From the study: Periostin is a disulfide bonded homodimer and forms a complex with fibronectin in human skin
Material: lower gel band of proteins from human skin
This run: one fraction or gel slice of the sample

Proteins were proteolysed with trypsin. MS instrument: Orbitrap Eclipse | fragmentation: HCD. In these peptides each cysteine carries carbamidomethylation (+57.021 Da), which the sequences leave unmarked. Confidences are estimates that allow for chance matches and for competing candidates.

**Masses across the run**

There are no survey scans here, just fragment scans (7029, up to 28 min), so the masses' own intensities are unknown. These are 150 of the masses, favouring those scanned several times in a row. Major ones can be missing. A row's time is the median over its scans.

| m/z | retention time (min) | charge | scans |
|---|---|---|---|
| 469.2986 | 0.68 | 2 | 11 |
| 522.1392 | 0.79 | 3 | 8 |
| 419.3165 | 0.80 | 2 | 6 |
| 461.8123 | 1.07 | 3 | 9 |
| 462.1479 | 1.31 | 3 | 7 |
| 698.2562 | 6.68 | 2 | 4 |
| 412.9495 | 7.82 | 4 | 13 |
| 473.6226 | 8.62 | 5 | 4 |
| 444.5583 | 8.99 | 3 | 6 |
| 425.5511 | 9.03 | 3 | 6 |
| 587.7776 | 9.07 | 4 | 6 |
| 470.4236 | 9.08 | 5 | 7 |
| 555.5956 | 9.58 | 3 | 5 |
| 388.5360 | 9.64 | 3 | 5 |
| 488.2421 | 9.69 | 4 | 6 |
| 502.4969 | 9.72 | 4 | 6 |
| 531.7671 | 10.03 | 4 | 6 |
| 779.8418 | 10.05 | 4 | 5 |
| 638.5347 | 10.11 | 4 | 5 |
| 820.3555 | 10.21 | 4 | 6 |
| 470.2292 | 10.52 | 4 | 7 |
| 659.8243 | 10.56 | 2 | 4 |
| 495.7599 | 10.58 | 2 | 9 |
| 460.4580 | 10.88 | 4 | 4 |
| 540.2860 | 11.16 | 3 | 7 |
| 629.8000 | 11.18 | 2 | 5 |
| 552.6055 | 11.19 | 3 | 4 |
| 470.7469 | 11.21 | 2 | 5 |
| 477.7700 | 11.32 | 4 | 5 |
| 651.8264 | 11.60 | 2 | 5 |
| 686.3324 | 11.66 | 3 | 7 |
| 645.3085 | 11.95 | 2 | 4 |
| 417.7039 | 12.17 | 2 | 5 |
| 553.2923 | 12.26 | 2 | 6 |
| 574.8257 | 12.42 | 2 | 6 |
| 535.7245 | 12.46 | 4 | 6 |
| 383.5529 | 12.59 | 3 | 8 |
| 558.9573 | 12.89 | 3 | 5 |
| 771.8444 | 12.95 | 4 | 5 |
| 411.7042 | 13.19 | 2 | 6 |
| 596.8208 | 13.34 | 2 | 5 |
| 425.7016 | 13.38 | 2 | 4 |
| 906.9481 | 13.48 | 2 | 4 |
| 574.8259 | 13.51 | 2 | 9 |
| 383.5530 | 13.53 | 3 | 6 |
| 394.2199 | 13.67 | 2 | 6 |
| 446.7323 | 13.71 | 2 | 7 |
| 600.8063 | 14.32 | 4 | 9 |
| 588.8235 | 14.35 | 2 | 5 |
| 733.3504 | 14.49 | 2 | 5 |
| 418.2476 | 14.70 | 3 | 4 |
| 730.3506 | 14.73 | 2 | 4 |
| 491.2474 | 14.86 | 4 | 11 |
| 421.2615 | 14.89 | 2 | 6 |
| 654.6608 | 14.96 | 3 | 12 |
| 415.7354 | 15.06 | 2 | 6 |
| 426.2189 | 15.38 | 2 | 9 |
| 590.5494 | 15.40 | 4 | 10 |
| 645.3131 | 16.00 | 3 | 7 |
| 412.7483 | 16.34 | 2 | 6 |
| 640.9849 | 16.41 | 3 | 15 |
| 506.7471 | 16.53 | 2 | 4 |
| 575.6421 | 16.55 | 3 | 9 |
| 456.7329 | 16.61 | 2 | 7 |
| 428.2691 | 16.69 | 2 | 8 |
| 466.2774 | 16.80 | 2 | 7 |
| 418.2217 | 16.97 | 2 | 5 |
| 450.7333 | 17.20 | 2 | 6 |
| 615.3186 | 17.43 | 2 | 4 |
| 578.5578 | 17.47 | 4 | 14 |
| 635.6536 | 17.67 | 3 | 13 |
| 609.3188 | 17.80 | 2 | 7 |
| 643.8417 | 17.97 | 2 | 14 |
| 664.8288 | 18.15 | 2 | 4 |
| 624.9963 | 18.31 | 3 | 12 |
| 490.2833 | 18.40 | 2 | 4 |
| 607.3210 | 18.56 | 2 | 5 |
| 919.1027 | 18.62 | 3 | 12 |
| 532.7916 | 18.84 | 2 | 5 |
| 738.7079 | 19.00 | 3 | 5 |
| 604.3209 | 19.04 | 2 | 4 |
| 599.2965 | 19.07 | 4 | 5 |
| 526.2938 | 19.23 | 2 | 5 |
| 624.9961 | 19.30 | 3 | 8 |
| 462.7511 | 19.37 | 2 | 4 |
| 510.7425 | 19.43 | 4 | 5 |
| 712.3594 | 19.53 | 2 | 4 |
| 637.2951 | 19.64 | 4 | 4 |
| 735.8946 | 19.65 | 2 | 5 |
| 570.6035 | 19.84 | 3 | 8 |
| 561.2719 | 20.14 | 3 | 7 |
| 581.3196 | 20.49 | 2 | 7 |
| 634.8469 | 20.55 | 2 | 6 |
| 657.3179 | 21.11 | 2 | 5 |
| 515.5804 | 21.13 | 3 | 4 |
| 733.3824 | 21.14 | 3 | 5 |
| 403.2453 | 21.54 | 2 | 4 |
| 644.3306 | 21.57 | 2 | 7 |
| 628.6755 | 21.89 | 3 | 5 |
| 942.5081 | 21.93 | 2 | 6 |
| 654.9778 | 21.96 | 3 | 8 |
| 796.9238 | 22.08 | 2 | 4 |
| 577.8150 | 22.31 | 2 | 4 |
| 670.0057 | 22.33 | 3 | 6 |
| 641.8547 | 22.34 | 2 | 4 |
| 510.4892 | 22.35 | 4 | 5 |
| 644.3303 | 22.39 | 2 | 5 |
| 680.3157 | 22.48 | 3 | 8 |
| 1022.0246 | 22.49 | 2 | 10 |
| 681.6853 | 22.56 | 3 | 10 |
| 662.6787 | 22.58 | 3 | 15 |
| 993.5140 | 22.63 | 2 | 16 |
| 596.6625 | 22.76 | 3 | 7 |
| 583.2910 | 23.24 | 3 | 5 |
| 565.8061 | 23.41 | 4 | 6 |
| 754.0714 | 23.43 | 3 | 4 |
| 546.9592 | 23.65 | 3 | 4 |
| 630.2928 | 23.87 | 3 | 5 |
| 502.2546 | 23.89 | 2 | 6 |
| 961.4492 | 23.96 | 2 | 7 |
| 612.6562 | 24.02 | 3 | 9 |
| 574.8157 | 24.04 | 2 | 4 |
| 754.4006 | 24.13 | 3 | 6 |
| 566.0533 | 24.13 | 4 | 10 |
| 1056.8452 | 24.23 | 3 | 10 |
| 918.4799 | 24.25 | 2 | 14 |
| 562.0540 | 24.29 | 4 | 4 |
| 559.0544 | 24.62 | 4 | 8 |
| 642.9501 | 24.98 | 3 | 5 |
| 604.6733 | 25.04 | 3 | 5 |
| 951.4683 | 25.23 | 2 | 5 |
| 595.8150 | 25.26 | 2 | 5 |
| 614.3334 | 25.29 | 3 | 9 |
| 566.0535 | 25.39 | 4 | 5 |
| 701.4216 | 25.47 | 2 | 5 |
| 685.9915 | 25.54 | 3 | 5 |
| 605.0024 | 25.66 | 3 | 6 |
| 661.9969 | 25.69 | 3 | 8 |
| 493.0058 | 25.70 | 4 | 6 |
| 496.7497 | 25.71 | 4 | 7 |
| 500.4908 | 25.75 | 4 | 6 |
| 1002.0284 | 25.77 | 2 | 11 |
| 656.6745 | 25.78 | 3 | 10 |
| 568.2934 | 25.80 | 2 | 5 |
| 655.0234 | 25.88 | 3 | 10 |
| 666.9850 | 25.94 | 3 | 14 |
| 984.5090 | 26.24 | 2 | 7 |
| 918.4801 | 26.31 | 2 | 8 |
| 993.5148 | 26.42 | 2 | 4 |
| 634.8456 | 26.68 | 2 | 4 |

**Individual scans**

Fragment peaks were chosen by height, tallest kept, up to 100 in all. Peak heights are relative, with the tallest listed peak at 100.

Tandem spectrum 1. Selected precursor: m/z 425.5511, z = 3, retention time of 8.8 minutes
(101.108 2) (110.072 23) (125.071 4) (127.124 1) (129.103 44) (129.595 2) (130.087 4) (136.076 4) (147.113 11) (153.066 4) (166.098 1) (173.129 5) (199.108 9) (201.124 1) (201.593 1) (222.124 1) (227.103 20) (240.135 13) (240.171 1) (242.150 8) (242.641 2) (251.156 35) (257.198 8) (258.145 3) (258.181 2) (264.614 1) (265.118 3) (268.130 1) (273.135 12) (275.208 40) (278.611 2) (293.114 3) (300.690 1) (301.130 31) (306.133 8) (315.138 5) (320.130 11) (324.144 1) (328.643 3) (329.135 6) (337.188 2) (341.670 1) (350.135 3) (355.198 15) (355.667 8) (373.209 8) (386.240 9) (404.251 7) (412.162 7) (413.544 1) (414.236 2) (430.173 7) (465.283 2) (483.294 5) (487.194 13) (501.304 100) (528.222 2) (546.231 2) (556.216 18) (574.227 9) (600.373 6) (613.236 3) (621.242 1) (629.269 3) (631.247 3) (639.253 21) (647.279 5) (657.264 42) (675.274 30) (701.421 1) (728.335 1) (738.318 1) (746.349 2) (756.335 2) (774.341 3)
Peptide call: HYEGSTVPEKK 0.99
Source protein: Haptoglobin (HP, P00738)
Fragment ions: K immonium = 101.108 | H immonium = 110.072 | y(1)-H2O = 129.103 | y(2)-NH3++ = 129.595 | y(1)-NH3 = 130.087 | Y immonium = 136.076 | y(1) = 147.113 | int TV-CO = 173.129 | int PE-CO = 199.108 | int TV = 201.124 | int PE = 227.103 | int EK-H2O = 240.135 | y(4)-H2O++ = 242.150 | y(4)-NH3++ = 242.641 | y(4)++ = 251.156 | y(2)-H2O = 257.198 | int EK = 258.145 | y(2)-NH3 = 258.181 | int YE-CO = 265.118 | a(2) = 273.135 | y(2) = 275.208 | b(5)-H2O++ = 278.611 | int YE = 293.114 | y(5)++ = 300.690 | b(2) = 301.130 | b(6)-H2O++ = 329.135 | int PEK-H2O = 337.188 | int YEG = 350.135 | int PEK = 355.198 | y(3)-H2O = 386.240 | y(3) = 404.251 | b(3)-H2O = 412.162 | y(8)-H2O++ = 414.236 | b(3) = 430.173 | y(4)-H2O = 483.294 | b(4) = 487.194 | y(4) = 501.304 | a(5) = 546.231 | b(5)-H2O = 556.216 | b(5) = 574.227 | y(5) = 600.373 | a(6) = 647.279 | b(6)-H2O = 657.264 | b(6) = 675.274 | y(6) = 701.421 | a(7) = 746.349 | b(7)-H2O = 756.335 | b(7) = 774.341

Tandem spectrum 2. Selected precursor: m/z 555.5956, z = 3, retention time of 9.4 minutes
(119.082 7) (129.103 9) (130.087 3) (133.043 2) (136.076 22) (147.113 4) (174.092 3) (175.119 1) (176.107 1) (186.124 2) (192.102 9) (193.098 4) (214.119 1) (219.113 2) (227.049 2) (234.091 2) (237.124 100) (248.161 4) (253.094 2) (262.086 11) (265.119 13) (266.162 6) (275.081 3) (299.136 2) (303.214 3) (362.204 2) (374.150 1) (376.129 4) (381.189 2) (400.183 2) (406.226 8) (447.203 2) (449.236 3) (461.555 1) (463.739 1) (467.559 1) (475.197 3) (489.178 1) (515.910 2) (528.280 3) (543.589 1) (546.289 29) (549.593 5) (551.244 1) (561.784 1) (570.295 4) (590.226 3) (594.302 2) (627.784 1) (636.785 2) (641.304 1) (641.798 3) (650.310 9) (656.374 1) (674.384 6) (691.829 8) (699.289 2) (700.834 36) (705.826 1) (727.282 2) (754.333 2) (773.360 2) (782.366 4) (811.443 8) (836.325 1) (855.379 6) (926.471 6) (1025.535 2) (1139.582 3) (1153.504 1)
Peptide call: TYTCNVDHKPSNTK 0.99
Source protein: Immunoglobulin heavy constant gamma 2 (IGHG2, P01859) (or a close relative)
Fragment ions: y(1)-H2O = 129.103 | y(1)-NH3 = 130.087 | C(cam) immonium = 133.043 | Y immonium = 136.076 | y(1) = 147.113 | int NV-CO = 186.124 | int NV = 214.119 | int TC-CO = 234.091 | a(2) = 237.124 | y(2) = 248.161 | int DH = 253.094 | int TC = 262.086 | b(2) = 265.119 | int HK = 266.162 | int CN = 275.081 | int PSN = 299.136 | y(3) = 362.204 | int CNV = 374.150 | int TCN = 376.129 | int DHK = 381.189 | int PSNT = 400.183 | y(7)++ = 406.226 | y(4) = 449.236 | y(8)++ = 463.739 | y(12)+++ = 467.559 | int TCNV = 475.197 | int CNVD = 489.178 | y(5)-H2O = 528.280 | y(5) = 546.289 | prec-H2O+++ = 549.593 | b(9)-H2O++ = 551.244 | y(10)-NH3++ = 561.784 | y(10)++ = 570.295 | y(11)-H2O++ = 641.304 | y(11)-NH3++ = 641.798 | y(11)++ = 650.310 | y(6)-H2O = 656.374 | y(6) = 674.384 | y(12)-H2O++ = 691.829 | y(12)++ = 700.834 | y(13)-H2O++ = 773.360 | y(13)++ = 782.366 | y(7) = 811.443 | b(7)-H2O = 836.325 | y(8) = 926.471 | y(9) = 1025.535 | y(10) = 1139.582

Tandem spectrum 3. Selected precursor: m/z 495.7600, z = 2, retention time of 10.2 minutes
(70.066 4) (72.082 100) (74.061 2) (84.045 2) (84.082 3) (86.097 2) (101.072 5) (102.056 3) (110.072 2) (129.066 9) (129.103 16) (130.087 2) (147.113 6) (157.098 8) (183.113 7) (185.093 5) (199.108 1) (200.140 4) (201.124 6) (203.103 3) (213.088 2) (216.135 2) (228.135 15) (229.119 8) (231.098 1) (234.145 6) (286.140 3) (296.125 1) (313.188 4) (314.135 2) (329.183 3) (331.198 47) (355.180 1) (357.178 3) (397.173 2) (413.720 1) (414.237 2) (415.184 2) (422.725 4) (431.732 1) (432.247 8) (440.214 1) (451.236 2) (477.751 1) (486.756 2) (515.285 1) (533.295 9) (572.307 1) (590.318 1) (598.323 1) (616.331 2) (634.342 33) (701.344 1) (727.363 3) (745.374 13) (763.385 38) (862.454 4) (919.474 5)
Peptide call: AGVETTTPSK 0.99
Source protein: Immunoglobulin lambda constant 2 (IGLC2, P0DOY2) (or a close relative)
Fragment ions: P immonium = 70.066 | V immonium = 72.082 | T immonium = 74.061 | E-H2O immonium = 84.045 | K-NH3 immonium = 84.082 | a(2) = 101.072 | E immonium = 102.056 | b(2) = 129.066 | y(1)-H2O = 129.103 | y(1)-NH3 = 130.087 | y(1) = 147.113 | int GV = 157.098 | int PS = 185.093 | int TP = 199.108 | a(3) = 200.140 | int VE-CO = 201.124 | int TT = 203.103 | int ET-H2O = 213.088 | y(2)-H2O = 216.135 | b(3) = 228.135 | int VE = 229.119 | int ET = 231.098 | y(2) = 234.145 | int GVE = 286.140 | y(3)-H2O = 313.188 | a(4) = 329.183 | y(3) = 331.198 | b(4) = 357.178 | y(4)-H2O = 414.237 | y(8)-H2O++ = 422.725 | y(8)++ = 431.732 | y(4) = 432.247 | b(5)-H2O = 440.214 | y(9)-H2O++ = 451.236 | prec-H2O++ = 486.756 | y(5)-H2O = 515.285 | y(5) = 533.295 | y(6)-H2O = 616.331 | y(6) = 634.342 | y(7)-H2O = 745.374 | y(7) = 763.385 | y(8) = 862.454 | y(9) = 919.474

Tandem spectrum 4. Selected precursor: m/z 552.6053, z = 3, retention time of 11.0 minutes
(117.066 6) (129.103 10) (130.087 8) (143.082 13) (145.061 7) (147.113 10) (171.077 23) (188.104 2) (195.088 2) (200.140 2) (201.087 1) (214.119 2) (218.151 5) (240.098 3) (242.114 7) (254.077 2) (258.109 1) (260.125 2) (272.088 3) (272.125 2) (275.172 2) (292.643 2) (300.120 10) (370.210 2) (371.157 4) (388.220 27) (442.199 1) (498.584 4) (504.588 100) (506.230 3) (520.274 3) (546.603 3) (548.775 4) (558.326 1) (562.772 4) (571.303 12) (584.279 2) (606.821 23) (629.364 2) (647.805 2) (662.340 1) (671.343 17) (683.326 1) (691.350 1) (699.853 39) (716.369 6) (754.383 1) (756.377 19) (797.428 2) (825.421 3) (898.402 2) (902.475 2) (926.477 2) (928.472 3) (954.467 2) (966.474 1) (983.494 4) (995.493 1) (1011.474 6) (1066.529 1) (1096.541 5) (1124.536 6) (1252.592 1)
Peptide call: GSP[Oxidation]GEAGRP[Oxidation]GEAGLP[Oxidation]GAK 0.75 / another sequence or form 0.25
Source protein: Collagen alpha-1(I) chain (COL1A1, P02452), if the peptide is right
Fragment ions: a(2) = 117.066 | y(1)-H2O = 129.103 | y(1)-NH3 = 130.087 | int P[Oxidation]G-CO = 143.082 | b(2) = 145.061 | y(1) = 147.113 | int P[Oxidation]G = 171.077 | y(2)-H2O = 200.140 | int SP[Oxidation] = 201.087 | y(2) = 218.151 | b(3)-H2O = 240.098 | int P[Oxidation]GA = 242.114 | b(3) = 258.109 | y(3) = 275.172 | int P[Oxidation]GE = 300.120 | y(4)-H2O = 370.210 | int P[Oxidation]GEA = 371.157 | y(4) = 388.220 | y(16)+++ = 504.588 | prec-H2O+++ = 546.603 | y(6) = 558.326 | y(12)++ = 571.303 | int P[Oxidation]GEAGR = 584.279 | y(13)++ = 606.821 | y(7) = 629.364 | y(14)-H2O++ = 662.340 | y(14)++ = 671.343 | y(15)++ = 699.853 | y(16)++ = 756.377 | b(10) = 898.402 | y(10) = 928.472

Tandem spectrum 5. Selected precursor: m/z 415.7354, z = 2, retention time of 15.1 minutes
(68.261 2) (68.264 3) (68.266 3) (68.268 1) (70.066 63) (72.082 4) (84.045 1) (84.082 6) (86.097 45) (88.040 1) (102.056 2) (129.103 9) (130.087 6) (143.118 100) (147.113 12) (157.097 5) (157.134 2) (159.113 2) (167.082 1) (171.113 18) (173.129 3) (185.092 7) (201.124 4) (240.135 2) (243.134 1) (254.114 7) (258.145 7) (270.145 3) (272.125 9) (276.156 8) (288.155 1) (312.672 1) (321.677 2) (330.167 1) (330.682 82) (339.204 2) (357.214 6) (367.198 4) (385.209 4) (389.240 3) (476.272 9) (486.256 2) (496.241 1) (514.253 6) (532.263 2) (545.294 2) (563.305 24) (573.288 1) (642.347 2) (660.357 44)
Peptide call: GLPSSIEK 0.99
Source protein: Immunoglobulin heavy constant gamma 4 (IGHG4, P01861)
Fragment ions: P immonium = 70.066 | E-H2O immonium = 84.045 | K-NH3 immonium = 84.082 | L/I immonium = 86.097 | E immonium = 102.056 | y(1)-H2O = 129.103 | y(1)-NH3 = 130.087 | a(2) = 143.118 | y(1) = 147.113 | int PS-CO = 157.097 | int PS-H2O = 167.082 | b(2) = 171.113 | int SI-CO = 173.129 | int PS = 185.092 | int SI = 201.124 | int IE = 243.134 | int PSS-H2O = 254.114 | y(2)-H2O = 258.145 | int SSI-H2O = 270.145 | int PSS = 272.125 | y(2) = 276.156 | int SSI = 288.155 | y(6)-H2O++ = 321.677 | int SIE = 330.167 | y(6)++ = 330.682 | int LPSS = 385.209 | y(3) = 389.240 | y(4) = 476.272 | int PSSIE = 514.253 | y(5)-H2O = 545.294 | y(5) = 563.305 | y(6)-H2O = 642.347 | y(6) = 660.357

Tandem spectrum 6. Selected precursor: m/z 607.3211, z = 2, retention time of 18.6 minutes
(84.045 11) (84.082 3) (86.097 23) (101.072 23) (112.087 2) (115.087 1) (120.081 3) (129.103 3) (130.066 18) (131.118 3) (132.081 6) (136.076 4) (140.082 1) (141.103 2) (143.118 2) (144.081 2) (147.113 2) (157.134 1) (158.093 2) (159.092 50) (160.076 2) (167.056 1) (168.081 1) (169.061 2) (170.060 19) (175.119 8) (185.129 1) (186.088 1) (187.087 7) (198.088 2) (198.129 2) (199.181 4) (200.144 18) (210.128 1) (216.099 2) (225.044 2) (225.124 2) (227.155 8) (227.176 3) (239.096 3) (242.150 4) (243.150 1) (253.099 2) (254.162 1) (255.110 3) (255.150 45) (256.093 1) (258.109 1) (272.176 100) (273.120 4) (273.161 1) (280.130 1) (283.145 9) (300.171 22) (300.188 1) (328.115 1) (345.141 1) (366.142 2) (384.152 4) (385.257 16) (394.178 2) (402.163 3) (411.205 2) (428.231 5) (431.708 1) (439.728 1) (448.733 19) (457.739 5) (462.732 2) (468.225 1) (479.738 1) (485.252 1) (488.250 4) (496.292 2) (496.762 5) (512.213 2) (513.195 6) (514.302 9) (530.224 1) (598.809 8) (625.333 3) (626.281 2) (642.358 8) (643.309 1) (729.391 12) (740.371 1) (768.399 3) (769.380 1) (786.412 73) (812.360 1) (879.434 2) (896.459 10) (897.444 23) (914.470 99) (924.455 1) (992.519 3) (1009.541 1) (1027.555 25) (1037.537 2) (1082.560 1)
Peptide call: WLQGSQELPR 0.99
Source protein: Immunoglobulin heavy constant alpha 1 (IGHA1, P01876) (or a close relative)
Fragment ions: E-H2O immonium = 84.045 | L/I immonium = 86.097 | Q immonium = 101.072 | R-NH3 immonium = 112.087 | y(1)-NH3 = 158.093 | W immonium = 159.092 | y(1) = 175.119 | int QG = 186.088 | int SQ-H2O = 198.088 | int SQ = 216.099 | int LQ = 242.150 | y(2)-H2O = 254.162 | int QGS-H2O = 255.110 | int QE = 258.109 | y(2) = 272.176 | int QGS = 273.120 | b(2) = 300.171 | int SQE = 345.141 | y(3) = 385.257 | int GSQE = 402.163 | b(3)-NH3 = 411.205 | b(3) = 428.231 | y(8)-H2O++ = 448.733 | y(8)++ = 457.739 | b(4)-NH3 = 468.225 | b(4) = 485.252 | y(4)-H2O = 496.292 | y(4) = 514.302 | prec-NH3++ = 598.809 | y(5)-NH3 = 625.333 | y(5) = 642.358 | y(6) = 729.391 | y(7)-H2O = 768.399 | y(7)-NH3 = 769.380 | y(7) = 786.412 | b(7)-NH3 = 812.360 | y(8)-H2O = 896.459 | y(8)-NH3 = 897.444 | y(8) = 914.470 | b(8)-H2O = 924.455 | y(9)-H2O = 1009.541 | y(9) = 1027.555

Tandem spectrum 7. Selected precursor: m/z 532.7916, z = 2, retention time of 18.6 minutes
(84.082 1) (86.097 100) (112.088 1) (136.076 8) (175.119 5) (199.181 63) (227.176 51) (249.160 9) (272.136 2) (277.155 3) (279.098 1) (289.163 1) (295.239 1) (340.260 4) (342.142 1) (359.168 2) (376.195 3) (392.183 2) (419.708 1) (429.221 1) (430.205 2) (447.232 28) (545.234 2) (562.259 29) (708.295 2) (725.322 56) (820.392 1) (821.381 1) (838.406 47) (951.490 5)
Peptide call: LLIYDASNR 0.99
Source protein: Immunoglobulin kappa variable 3D-11 (IGKV3D-11, A0A0A0MRZ8) (or a close relative)
Fragment ions: L/I immonium = 86.097 | R-NH3 immonium = 112.088 | Y immonium = 136.076 | y(1) = 175.119 | a(2) = 199.181 | b(2) = 227.176 | int IY-CO = 249.160 | y(2)-NH3 = 272.136 | int IY = 277.155 | int YD = 279.098 | y(2) = 289.163 | b(3) = 340.260 | y(3)-NH3 = 359.168 | y(3) = 376.195 | int IYD = 392.183 | y(7)++ = 419.708 | y(4)-H2O = 429.221 | y(4)-NH3 = 430.205 | y(4) = 447.232 | y(5)-NH3 = 545.234 | y(5) = 562.259 | y(6)-NH3 = 708.295 | y(6) = 725.322 | y(7)-H2O = 820.392 | y(7)-NH3 = 821.381 | y(7) = 838.406 | y(8) = 951.490

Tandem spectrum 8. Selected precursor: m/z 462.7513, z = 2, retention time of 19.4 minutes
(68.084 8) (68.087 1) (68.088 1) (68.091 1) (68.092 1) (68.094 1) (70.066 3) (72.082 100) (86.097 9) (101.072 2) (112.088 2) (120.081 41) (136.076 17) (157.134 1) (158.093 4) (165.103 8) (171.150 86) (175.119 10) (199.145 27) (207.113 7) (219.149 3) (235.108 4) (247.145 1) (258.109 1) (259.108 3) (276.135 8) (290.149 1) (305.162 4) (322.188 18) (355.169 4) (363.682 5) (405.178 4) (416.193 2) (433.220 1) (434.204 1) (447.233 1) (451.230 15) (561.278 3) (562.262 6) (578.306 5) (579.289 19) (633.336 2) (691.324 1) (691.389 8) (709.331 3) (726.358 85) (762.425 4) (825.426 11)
Peptide call: VVFQEFR 0.99
Source protein: Myosin-9 (MYH9, P35579)
Fragment ions: V immonium = 72.082 | Q immonium = 101.072 | R-NH3 immonium = 112.088 | F immonium = 120.081 | y(1)-NH3 = 158.093 | a(2) = 171.150 | y(1) = 175.119 | b(2) = 199.145 | int VF-CO = 219.149 | int VF = 247.145 | int QE = 258.109 | int FQ = 276.135 | y(4)++ = 290.149 | y(2)-NH3 = 305.162 | y(2) = 322.188 | y(5)-NH3++ = 355.169 | y(5)++ = 363.682 | int FQE = 405.178 | y(3)-H2O = 433.220 | y(3)-NH3 = 434.204 | y(3) = 451.230 | y(4)-H2O = 561.278 | y(4)-NH3 = 562.262 | y(4) = 579.289 | y(5)-NH3 = 709.331 | y(5) = 726.358 | y(6) = 825.426

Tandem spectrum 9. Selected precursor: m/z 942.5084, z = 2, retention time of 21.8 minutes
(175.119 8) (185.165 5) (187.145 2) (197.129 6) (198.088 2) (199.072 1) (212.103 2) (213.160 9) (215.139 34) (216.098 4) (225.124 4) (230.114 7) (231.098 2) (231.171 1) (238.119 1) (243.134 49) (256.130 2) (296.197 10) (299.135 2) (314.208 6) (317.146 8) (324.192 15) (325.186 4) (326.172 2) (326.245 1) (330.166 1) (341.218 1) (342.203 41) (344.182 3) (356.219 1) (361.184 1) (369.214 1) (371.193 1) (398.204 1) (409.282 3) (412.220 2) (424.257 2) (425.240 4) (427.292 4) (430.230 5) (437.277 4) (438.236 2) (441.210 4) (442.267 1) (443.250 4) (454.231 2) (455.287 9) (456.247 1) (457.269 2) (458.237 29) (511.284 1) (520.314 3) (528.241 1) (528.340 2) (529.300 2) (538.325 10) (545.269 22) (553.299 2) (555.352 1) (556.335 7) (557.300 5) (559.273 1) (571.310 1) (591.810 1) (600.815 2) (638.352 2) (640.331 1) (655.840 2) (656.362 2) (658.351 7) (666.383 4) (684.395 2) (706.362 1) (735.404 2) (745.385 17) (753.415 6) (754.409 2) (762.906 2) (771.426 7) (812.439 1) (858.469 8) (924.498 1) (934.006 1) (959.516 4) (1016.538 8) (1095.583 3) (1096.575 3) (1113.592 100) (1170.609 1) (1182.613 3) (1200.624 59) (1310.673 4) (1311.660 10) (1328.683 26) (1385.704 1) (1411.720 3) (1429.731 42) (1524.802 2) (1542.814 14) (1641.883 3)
Peptide call: EIVLTQSPGTLSLSPGER 0.99
Source protein: Immunoglobulin kappa variable 3-20 (IGKV3-20, P01619)
Fragment ions: y(1) = 175.119 | int IV-CO = 185.165 | int QS-H2O = 198.088 | int TQ-H2O = 212.103 | int IV = 213.160 | a(2) = 215.139 | int QS = 216.098 | b(2)-H2O = 225.124 | int TQ = 230.114 | int PGT-H2O = 238.119 | b(2) = 243.134 | int PGT = 256.130 | int TQS-H2O = 299.135 | a(3) = 314.208 | int TQS = 317.146 | b(3)-H2O = 324.192 | int IVL = 326.245 | b(3) = 342.203 | y(3) = 361.184 | int PGTL = 369.214 | a(4) = 427.292 | int LTQS = 430.230 | b(4)-H2O = 437.277 | y(4)-NH3 = 441.210 | int VLTQ = 442.267 | b(4) = 455.287 | int PGTLS = 456.247 | y(4) = 458.237 | y(5)-NH3 = 528.241 | a(5) = 528.340 | b(5)-H2O = 538.325 | y(5) = 545.269 | b(5) = 556.335 | y(11)++ = 557.300 | y(12)-H2O++ = 591.810 | y(12)++ = 600.815 | y(13)-H2O++ = 655.840 | y(6) = 658.351 | b(6)-H2O = 666.383 | b(6) = 684.395 | y(14)-H2O++ = 706.362 | y(7) = 745.385 | b(7)-H2O = 753.415 | y(15)-H2O++ = 762.906 | b(7) = 771.426 | y(16)-H2O++ = 812.439 | y(8) = 858.469 | y(9) = 959.516 | y(10) = 1016.538 | y(11)-H2O = 1095.583 | y(11)-NH3 = 1096.575 | y(11) = 1113.592 | y(12)-H2O = 1182.613 | y(12) = 1200.624 | y(13)-H2O = 1310.673 | y(13)-NH3 = 1311.660 | y(13) = 1328.683 | y(14)-H2O = 1411.720 | y(14) = 1429.731 | y(15)-H2O = 1524.802 | y(15) = 1542.814 | y(16) = 1641.883

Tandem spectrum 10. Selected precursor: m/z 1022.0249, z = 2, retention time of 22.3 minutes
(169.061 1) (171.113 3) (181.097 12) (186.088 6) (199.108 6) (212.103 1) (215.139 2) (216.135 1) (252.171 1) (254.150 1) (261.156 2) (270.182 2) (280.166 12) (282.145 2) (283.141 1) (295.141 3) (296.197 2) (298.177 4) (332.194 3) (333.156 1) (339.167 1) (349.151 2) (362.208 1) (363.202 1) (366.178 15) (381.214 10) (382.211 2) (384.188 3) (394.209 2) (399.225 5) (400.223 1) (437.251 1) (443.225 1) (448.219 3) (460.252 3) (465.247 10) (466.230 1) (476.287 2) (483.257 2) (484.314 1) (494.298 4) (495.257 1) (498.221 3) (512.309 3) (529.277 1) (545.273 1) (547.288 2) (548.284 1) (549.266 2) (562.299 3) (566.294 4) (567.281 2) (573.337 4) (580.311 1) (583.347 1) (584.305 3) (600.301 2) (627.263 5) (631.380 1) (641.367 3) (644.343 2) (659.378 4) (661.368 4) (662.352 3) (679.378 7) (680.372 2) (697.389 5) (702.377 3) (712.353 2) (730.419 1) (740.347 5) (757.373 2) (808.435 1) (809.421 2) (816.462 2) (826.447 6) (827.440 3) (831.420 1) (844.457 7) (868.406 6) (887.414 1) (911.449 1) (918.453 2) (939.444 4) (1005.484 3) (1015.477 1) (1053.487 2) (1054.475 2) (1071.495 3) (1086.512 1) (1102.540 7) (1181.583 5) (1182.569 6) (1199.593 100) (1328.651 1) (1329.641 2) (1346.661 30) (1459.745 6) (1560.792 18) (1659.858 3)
Peptide call: ANPTVTLFPPSSEELQANK 0.99
Source protein: Immunoglobulin lambda-1 light chain (P0DOX8) (or a close relative)
Fragment ions: b(2)-NH3 = 169.061 | int PT-CO = 171.113 | int PT-H2O = 181.097 | b(2) = 186.088 | int PT = 199.108 | int NP = 212.103 | int TL = 215.139 | y(2) = 261.156 | int PTV-H2O = 280.166 | int PPS = 282.145 | b(3) = 283.141 | int PTV = 298.177 | y(3) = 332.194 | int TLF = 362.208 | b(4)-H2O = 366.178 | b(4) = 384.188 | int PTVT = 399.225 | y(4)-NH3 = 443.225 | y(4) = 460.252 | b(5)-H2O = 465.247 | b(5)-NH3 = 466.230 | b(5) = 483.257 | int PPSSE = 498.221 | int PTVTL = 512.309 | b(6)-H2O = 566.294 | b(6)-NH3 = 567.281 | y(5) = 573.337 | b(6) = 584.305 | y(11)++ = 600.301 | int PPSSEE = 627.263 | int PTVTLF = 659.378 | b(7)-H2O = 679.378 | b(7) = 697.389 | y(6) = 702.377 | a(8) = 816.462 | b(8)-H2O = 826.447 | y(7) = 831.420 | b(8) = 844.457 | y(8) = 918.453 | y(9) = 1005.484 | y(10) = 1102.540 | y(11)-H2O = 1181.583 | y(11)-NH3 = 1182.569 | y(11) = 1199.593 | y(12)-H2O = 1328.651 | y(12)-NH3 = 1329.641 | y(12) = 1346.661 | y(13) = 1459.745 | y(14) = 1560.792 | y(15) = 1659.858

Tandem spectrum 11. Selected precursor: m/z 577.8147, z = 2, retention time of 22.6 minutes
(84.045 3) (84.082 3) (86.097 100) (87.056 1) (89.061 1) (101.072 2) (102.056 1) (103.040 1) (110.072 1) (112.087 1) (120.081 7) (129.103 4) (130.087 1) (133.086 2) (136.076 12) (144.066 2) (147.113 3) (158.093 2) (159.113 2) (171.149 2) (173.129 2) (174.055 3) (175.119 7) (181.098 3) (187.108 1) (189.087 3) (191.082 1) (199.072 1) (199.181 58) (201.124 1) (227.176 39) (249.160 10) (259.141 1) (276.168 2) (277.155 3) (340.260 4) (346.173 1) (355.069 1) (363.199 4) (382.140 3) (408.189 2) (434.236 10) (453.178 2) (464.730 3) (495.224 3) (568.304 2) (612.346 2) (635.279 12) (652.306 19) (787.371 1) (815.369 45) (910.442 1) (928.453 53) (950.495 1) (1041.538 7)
Peptide call: LLIYW[Dioxidation]ASTR 0.90
Source protein: Immunoglobulin kappa variable 4-1 (IGKV4-1, P06312)
Fragment ions: L/I immonium = 86.097 | R-NH3 immonium = 112.087 | Y immonium = 136.076 | y(1)-NH3 = 158.093 | y(1) = 175.119 | int ST = 189.087 | a(2) = 199.181 | b(2) = 227.176 | int IY-CO = 249.160 | y(2)-NH3 = 259.141 | y(2) = 276.168 | int IY = 277.155 | b(3) = 340.260 | y(3)-NH3 = 346.173 | y(3) = 363.199 | int YW[Dioxidation] = 382.140 | y(6)++ = 408.189 | y(4) = 434.236 | int YW[Dioxidation]A = 453.178 | y(7)++ = 464.730 | int IYW[Dioxidation] = 495.224 | y(5)-NH3 = 635.279 | y(5) = 652.306 | y(6) = 815.369 | y(7)-H2O = 910.442 | y(7) = 928.453 | y(8) = 1041.538

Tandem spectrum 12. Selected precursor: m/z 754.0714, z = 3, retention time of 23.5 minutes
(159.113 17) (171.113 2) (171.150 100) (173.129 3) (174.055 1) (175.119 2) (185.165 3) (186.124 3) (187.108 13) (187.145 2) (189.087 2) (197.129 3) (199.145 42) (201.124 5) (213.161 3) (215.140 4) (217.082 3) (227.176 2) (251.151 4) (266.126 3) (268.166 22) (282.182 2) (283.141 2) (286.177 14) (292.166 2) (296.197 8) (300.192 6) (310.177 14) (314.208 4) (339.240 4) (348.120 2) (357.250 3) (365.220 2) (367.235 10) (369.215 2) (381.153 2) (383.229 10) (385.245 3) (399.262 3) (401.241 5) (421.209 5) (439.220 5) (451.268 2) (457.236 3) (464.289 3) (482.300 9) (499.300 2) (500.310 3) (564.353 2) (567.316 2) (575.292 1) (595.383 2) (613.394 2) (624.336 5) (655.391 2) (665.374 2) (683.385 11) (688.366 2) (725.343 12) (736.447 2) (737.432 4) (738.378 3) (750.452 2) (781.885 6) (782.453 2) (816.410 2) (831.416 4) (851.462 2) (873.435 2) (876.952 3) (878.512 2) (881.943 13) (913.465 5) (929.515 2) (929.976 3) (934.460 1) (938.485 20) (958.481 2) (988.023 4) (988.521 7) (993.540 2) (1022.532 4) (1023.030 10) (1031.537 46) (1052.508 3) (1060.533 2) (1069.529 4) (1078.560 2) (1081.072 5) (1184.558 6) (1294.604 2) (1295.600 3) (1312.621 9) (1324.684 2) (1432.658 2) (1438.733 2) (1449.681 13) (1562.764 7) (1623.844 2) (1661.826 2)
Peptide call: VVSVLTVLHQDW[Dioxidation]LNGKEYK 0.90
Source protein: Immunoglobulin gamma-1 heavy chain (P0DOX5) (or a close relative)
Fragment ions: int VS-CO = 159.113 | a(2) = 171.150 | int TV-CO = 173.129 | int VL-CO = 185.165 | int GK = 186.124 | int VS = 187.108 | int LT-CO = 187.145 | int LT-H2O = 197.129 | b(2) = 199.145 | int TV = 201.124 | int VL = 213.161 | int LT = 215.140 | int LH = 251.151 | int HQ = 266.126 | b(3)-H2O = 268.166 | int SVL-H2O = 282.182 | b(3) = 286.177 | y(2)-H2O = 292.166 | int VLT-H2O = 296.197 | int SVL = 300.192 | y(2) = 310.177 | int VLT = 314.208 | a(4) = 357.250 | b(4)-H2O = 367.235 | int HQD = 381.153 | b(4) = 385.245 | int VSVL = 399.262 | int SVLT = 401.241 | y(3)-H2O = 421.209 | y(3) = 439.220 | int TVLH = 451.268 | y(4) = 567.316 | y(5) = 624.336 | y(11)++ = 725.343 | y(6) = 738.378 | y(12)++ = 781.885 | y(13)++ = 831.416 | y(7) = 851.462 | y(14)-NH3++ = 873.435 | y(14)++ = 881.943 | y(15)-NH3++ = 929.976 | y(15)++ = 938.485 | y(16)++ = 988.023 | y(16)++ isotope = 988.521 | y(17)-H2O++ = 1022.532 | y(17)-NH3++ = 1023.030 | y(17)++ = 1031.537 | y(8)-NH3 = 1052.508 | y(8) = 1069.529 | y(18)++ = 1081.072 | y(9) = 1184.558 | y(10)-H2O = 1294.604 | y(10)-NH3 = 1295.600 | y(10) = 1312.621 | y(11)-NH3 = 1432.658 | y(11) = 1449.681 | y(12) = 1562.764 | y(13) = 1661.826

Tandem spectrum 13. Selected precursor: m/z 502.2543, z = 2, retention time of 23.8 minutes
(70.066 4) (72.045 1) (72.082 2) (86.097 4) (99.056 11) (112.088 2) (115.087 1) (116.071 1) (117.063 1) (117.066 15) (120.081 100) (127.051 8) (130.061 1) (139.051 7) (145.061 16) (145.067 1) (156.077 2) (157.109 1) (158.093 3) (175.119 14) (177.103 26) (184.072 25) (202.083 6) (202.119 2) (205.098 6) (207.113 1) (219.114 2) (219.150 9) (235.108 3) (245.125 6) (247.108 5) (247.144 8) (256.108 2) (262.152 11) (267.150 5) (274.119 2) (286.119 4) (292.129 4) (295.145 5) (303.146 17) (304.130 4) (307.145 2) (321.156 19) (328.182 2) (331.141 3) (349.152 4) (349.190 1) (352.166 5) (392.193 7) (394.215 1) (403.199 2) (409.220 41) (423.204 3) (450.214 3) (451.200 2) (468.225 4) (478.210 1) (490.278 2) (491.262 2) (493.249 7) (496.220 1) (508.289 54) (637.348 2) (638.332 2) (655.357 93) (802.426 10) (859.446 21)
Peptide call: GSGFFVFSR 0.99
Source protein: Immunoglobulin epsilon heavy chain (P0DOX4) (or a close relative)
Fragment ions: V immonium = 72.082 | R-NH3 immonium = 112.088 | a(2) = 117.066 | F immonium = 120.081 | b(2)-H2O = 127.051 | b(2) = 145.061 | y(1)-H2O = 157.109 | y(1)-NH3 = 158.093 | y(1) = 175.119 | int GF-CO = 177.103 | b(3)-H2O = 184.072 | b(3) = 202.083 | int GF = 205.098 | int FS-CO = 207.113 | int FV-CO = 219.150 | int FS = 235.108 | y(2)-NH3 = 245.125 | int FV = 247.144 | y(2) = 262.152 | int FF-CO = 267.150 | int SGF-H2O = 274.119 | int SGF = 292.129 | int FF = 295.145 | a(4) = 321.156 | y(5)++ = 328.182 | b(4)-H2O = 331.141 | b(4) = 349.152 | int GFF = 352.166 | y(3)-NH3 = 392.193 | int FFV = 394.215 | y(3) = 409.220 | a(5) = 468.225 | b(5)-H2O = 478.210 | y(4)-H2O = 490.278 | y(4)-NH3 = 491.262 | prec-H2O++ = 493.249 | b(5) = 496.220 | y(4) = 508.289 | y(5)-H2O = 637.348 | y(5)-NH3 = 638.332 | y(5) = 655.357 | y(6) = 802.426 | y(7) = 859.446

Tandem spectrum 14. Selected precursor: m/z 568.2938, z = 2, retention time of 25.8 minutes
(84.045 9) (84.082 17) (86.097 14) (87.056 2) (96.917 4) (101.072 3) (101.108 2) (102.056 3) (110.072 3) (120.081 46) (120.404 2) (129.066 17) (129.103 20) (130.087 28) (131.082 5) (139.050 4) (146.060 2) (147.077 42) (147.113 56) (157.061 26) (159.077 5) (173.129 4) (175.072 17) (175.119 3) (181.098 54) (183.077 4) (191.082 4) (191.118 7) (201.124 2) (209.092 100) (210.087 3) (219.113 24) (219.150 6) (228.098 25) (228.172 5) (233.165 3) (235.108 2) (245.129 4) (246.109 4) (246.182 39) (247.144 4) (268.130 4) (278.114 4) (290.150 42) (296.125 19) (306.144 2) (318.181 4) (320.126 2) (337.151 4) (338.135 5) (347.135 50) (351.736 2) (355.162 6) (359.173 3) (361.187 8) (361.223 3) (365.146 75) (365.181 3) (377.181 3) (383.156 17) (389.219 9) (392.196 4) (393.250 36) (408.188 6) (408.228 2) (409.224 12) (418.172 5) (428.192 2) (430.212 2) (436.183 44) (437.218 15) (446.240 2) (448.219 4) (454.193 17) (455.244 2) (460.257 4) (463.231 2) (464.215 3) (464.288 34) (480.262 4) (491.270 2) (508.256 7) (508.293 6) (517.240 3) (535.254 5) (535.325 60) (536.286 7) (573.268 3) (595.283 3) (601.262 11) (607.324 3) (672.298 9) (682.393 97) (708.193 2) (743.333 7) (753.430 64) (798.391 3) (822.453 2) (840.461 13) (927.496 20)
Peptide call: [Gln->pyro-Glu]-QPSSAFAAFVK 0.99
Source protein: Complement C3 (C3, P01024)
Fragment ions: a(1) = 84.045 | K-NH3 immonium = 84.082 | Q immonium = 101.072 | K immonium = 101.108 | F immonium = 120.081 | y(1)-H2O = 129.103 | y(1)-NH3 = 130.087 | int SA-CO = 131.082 | int SS-CO = 147.077 | y(1) = 147.113 | int SS-H2O = 157.061 | int SA = 159.077 | int SS = 175.072 | a(2) = 181.098 | b(2)-H2O = 191.082 | int AF-CO = 191.118 | b(2) = 209.092 | int AF = 219.113 | int FV-CO = 219.150 | int SSA-H2O = 228.098 | y(2)-H2O = 228.172 | int SSA = 246.109 | y(2) = 246.182 | int FV = 247.144 | a(3) = 268.130 | b(3)-H2O = 278.114 | int AFA = 290.150 | b(3) = 296.125 | int SAF = 306.144 | int AFV = 318.181 | a(4) = 355.162 | int AFAA = 361.187 | b(4)-H2O = 365.146 | int SAFA = 377.181 | b(4) = 383.156 | int AAFV = 389.219 | y(3) = 393.250 | b(5)-H2O = 436.183 | int FAAF = 437.218 | b(5) = 454.193 | y(9)-H2O++ = 455.244 | y(4) = 464.288 | y(5) = 535.325 | a(6) = 573.268 | b(6) = 601.262 | b(7) = 672.298 | y(6) = 682.393 | b(8) = 743.333 | y(7) = 753.430 | y(8)-H2O = 822.453 | y(8) = 840.461 | y(9) = 927.496

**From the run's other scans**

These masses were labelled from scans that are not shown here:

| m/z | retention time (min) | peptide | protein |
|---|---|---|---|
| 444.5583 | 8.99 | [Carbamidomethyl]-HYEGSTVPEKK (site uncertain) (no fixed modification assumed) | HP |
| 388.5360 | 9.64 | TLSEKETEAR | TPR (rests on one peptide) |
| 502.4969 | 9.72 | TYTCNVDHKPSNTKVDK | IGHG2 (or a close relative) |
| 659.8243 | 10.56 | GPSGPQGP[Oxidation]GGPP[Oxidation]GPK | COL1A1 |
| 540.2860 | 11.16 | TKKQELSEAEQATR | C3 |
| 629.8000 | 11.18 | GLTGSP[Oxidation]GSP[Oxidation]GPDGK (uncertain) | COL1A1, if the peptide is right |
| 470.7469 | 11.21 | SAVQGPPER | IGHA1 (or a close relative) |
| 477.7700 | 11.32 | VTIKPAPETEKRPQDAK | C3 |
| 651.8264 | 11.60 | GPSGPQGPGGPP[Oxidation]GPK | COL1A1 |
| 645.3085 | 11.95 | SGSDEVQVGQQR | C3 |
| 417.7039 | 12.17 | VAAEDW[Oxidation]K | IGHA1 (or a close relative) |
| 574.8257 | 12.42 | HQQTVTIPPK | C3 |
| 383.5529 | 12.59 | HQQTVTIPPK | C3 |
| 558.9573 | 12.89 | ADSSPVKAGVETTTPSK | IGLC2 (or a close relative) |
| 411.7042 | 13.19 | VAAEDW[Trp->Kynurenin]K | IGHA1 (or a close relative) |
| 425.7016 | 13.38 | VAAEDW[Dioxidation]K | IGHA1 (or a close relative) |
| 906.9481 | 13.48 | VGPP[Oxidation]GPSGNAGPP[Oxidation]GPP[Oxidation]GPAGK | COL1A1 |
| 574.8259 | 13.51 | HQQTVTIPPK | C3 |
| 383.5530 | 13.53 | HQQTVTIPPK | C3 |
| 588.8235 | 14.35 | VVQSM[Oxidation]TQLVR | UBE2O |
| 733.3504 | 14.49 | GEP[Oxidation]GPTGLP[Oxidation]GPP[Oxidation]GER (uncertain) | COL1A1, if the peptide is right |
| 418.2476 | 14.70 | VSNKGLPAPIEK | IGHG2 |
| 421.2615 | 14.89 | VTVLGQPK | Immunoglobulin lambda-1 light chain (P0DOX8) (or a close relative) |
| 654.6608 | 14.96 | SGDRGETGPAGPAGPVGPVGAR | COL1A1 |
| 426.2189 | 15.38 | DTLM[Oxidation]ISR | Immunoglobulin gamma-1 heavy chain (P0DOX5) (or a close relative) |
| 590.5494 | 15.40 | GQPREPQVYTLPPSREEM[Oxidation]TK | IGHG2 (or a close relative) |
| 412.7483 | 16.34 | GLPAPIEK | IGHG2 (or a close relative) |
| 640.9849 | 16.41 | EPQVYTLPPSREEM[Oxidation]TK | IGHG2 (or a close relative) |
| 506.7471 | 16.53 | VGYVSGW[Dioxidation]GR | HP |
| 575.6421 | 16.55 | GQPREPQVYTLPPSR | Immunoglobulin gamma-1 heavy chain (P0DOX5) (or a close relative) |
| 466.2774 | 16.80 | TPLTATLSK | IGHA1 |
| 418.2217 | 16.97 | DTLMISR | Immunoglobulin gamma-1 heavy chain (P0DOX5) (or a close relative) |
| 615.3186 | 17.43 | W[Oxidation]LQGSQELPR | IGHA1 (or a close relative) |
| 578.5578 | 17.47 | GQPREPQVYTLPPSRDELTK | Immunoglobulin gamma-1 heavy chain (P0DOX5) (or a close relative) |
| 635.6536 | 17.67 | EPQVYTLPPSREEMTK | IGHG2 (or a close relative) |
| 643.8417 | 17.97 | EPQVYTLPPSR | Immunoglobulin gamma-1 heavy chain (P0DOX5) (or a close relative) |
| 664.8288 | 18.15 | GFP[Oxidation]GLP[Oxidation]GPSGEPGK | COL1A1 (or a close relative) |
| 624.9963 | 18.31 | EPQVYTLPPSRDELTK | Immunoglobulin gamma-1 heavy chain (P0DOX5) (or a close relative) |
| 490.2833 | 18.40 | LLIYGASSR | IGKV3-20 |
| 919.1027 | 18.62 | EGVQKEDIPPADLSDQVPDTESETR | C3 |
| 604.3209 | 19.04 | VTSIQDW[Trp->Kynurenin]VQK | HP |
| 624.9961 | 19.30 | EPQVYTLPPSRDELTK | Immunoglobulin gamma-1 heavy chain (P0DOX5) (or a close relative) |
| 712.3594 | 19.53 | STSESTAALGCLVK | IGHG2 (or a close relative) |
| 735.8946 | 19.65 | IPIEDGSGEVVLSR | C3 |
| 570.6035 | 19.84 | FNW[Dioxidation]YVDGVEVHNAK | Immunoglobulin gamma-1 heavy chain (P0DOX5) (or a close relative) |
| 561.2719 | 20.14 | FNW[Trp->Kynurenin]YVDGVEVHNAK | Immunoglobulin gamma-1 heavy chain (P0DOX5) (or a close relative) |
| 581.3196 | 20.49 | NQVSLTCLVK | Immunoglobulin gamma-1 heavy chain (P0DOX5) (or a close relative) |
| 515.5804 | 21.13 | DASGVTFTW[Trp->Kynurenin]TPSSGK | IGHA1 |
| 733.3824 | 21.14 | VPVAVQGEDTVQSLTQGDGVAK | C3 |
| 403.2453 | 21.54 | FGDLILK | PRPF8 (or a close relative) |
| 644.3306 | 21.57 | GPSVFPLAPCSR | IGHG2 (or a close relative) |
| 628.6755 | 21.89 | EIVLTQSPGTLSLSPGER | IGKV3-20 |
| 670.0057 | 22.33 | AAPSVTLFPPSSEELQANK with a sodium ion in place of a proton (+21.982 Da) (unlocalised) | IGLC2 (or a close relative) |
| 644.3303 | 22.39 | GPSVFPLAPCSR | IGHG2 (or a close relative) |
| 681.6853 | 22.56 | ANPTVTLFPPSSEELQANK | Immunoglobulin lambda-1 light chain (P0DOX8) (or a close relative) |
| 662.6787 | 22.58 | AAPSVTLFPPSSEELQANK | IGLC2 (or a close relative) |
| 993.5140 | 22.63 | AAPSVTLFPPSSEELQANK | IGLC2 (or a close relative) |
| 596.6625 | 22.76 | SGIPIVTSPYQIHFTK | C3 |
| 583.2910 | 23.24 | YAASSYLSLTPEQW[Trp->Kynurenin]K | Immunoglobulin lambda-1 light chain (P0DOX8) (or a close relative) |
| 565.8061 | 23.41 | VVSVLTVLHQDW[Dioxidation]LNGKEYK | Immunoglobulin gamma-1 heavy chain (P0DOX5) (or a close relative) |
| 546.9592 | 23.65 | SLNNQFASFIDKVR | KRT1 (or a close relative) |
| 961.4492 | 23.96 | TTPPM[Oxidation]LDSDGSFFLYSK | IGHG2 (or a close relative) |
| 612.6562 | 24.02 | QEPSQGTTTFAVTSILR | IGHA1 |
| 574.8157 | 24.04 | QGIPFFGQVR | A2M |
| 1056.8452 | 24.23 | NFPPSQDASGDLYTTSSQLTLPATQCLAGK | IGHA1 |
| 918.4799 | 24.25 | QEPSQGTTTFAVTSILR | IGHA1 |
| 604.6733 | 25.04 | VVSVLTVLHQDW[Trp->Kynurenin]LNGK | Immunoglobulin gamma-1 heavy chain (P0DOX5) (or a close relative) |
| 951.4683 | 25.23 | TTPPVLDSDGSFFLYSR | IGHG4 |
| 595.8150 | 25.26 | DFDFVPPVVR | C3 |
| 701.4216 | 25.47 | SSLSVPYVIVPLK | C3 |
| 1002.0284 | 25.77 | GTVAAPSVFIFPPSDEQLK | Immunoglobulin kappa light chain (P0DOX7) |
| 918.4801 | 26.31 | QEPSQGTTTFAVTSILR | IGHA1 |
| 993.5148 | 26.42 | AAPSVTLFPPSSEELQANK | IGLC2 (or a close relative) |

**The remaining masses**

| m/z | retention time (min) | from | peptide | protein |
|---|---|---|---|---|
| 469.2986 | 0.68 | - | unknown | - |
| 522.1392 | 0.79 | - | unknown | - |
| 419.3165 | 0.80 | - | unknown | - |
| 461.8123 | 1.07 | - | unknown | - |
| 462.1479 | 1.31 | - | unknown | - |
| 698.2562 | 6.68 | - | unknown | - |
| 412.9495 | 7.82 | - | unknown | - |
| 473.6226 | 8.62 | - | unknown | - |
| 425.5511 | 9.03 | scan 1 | HYEGSTVPEKK | HP |
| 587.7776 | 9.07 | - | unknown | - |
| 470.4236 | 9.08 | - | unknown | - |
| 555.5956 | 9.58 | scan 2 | TYTCNVDHKPSNTK | IGHG2 (or a close relative) |
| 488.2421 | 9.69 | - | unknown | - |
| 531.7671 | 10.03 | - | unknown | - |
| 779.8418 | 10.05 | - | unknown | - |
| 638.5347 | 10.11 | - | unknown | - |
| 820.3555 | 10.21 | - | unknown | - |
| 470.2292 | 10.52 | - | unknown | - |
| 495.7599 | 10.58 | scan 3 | AGVETTTPSK | IGLC2 (or a close relative) |
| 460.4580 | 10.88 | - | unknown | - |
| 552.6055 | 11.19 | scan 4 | GSP[Oxidation]GEAGRP[Oxidation]GEAGLP[Oxidation]GAK (uncertain) | COL1A1, if the peptide is right |
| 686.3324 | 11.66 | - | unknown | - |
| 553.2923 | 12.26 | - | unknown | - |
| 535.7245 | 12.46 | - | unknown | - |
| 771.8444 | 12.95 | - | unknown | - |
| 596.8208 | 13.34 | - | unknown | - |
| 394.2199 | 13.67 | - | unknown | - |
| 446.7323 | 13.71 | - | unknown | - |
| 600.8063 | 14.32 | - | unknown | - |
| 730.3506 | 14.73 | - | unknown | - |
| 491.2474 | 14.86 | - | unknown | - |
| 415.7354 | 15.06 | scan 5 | GLPSSIEK | IGHG4 |
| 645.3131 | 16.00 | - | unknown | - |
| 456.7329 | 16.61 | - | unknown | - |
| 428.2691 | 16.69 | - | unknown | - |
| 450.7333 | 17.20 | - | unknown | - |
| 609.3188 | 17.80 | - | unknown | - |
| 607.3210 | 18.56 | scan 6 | WLQGSQELPR | IGHA1 (or a close relative) |
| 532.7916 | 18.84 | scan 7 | LLIYDASNR | IGKV3D-11 (or a close relative) |
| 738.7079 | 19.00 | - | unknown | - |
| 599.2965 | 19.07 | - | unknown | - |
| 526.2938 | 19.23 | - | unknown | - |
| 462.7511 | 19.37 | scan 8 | VVFQEFR | MYH9 |
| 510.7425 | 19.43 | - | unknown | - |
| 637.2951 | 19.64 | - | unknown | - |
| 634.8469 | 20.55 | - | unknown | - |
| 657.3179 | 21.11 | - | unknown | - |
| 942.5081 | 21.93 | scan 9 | EIVLTQSPGTLSLSPGER | IGKV3-20 |
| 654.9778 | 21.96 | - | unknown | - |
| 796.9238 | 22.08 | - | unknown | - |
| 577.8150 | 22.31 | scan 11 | LLIYW[Dioxidation]ASTR | IGKV4-1 |
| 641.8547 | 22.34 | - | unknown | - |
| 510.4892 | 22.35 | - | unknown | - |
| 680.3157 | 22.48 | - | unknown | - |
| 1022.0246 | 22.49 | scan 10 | ANPTVTLFPPSSEELQANK | Immunoglobulin lambda-1 light chain (P0DOX8) (or a close relative) |
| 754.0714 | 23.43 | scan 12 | VVSVLTVLHQDW[Dioxidation]LNGKEYK | Immunoglobulin gamma-1 heavy chain (P0DOX5) (or a close relative) |
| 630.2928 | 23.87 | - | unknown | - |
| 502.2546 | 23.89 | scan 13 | GSGFFVFSR | Immunoglobulin epsilon heavy chain (P0DOX4) (or a close relative) |
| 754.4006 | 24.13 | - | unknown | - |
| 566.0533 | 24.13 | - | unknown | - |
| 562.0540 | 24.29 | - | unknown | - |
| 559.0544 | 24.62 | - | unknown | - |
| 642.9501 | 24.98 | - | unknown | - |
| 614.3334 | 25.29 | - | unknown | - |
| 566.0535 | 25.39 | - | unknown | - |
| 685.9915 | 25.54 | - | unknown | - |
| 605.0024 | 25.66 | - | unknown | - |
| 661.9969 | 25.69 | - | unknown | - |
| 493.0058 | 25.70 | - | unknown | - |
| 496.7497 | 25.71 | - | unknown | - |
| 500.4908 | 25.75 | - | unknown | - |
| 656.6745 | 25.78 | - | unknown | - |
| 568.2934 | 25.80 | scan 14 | [Gln->pyro-Glu]-QPSSAFAAFVK | C3 |
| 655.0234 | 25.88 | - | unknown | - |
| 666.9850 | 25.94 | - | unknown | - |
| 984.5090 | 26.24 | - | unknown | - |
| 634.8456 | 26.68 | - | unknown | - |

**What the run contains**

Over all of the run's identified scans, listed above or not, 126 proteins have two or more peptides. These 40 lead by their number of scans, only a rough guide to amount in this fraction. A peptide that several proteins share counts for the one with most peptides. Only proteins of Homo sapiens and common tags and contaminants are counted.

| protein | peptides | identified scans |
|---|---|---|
| Complement C3 (C3, P01024) | 99 | 357 |
| Immunoglobulin gamma-1 heavy chain (P0DOX5) | 25 | 254 |
| Desmoplakin (DSP, P15924) | 145 | 238 |
| Myosin-9 (MYH9, P35579) | 95 | 145 |
| Immunoglobulin heavy constant alpha 1 (IGHA1, P01876) | 19 | 140 |
| Immunoglobulin heavy constant gamma 2 (IGHG2, P01859) | 14 | 134 |
| Collagen alpha-1(I) chain (COL1A1, P02452) | 40 | 108 |
| Haptoglobin (HP, P00738) | 28 | 100 |
| Spectrin beta chain, erythrocytic (SPTB, P11277) | 62 | 95 |
| Trypsin (P00761, Sus scrofa), a common contaminant | 3 | 95 |
| Filamin-A (FLNA, P21333) | 66 | 88 |
| Immunoglobulin kappa light chain (P0DOX7) | 10 | 83 |
| Collagen alpha-2(I) chain (COL1A2, P08123) | 36 | 80 |
| Periplakin (PPL, O60437) | 61 | 79 |
| Immunoglobulin lambda constant 2 (IGLC2, P0DOY2) (or a close relative) | 4 | 73 |
| Ankyrin-1 (ANK1, P16157) | 45 | 72 |
| Keratin, type I cytoskeletal 10 (KRT10, P13645) | 23 | 61 |
| Keratin, type II cytoskeletal 1 (KRT1, P04264) | 28 | 59 |
| Spectrin alpha chain, erythrocytic 1 (SPTA1, P02549) | 49 | 58 |
| Immunoglobulin lambda-1 light chain (P0DOX8) (or a close relative) | 10 | 58 |
| Plectin (PLEC, Q15149) | 52 | 57 |
| Neuroblast differentiation-associated protein AHNAK (AHNAK, Q09666) | 47 | 56 |
| Keratin, type I cytoskeletal 14 (KRT14, P02533) | 29 | 53 |
| Apolipoprotein B-100 (APOB, P04114) | 38 | 49 |
| Alpha-2-macroglobulin (A2M, P01023) | 30 | 46 |
| Myosin-11 (MYH11, P35749) | 34 | 44 |
| Envoplakin (EVPL, Q92817) | 38 | 42 |
| Hemoglobin subunit beta (HBB, P68871) | 11 | 39 |
| Talin-1 (TLN1, Q9Y490) | 33 | 37 |
| Keratin, type II cytoskeletal 6A (KRT6A, P02538) | 18 | 36 |
| Epiplakin (EPPK1, P58107) | 31 | 35 |
| Keratin, type II cytoskeletal 2 epidermal (KRT2, P35908) | 19 | 30 |
| Complement C5 (C5, P01031) | 21 | 29 |
| Fibronectin (FN1, P02751) | 23 | 28 |
| Keratin, type II cytoskeletal 5 (KRT5, P13647) | 17 | 28 |
| Clathrin heavy chain 1 (CLTC, Q00610) | 18 | 27 |
| Plakophilin-1 (PKP1, Q13835) | 22 | 25 |
| Complement C4-A (C4A, P0C0L4) | 20 | 25 |
| Hemoglobin subunit alpha (HBA1, P69905) | 6 | 23 |
| Immunoglobulin heavy constant gamma 4 (IGHG4, P01861) | 5 | 23 |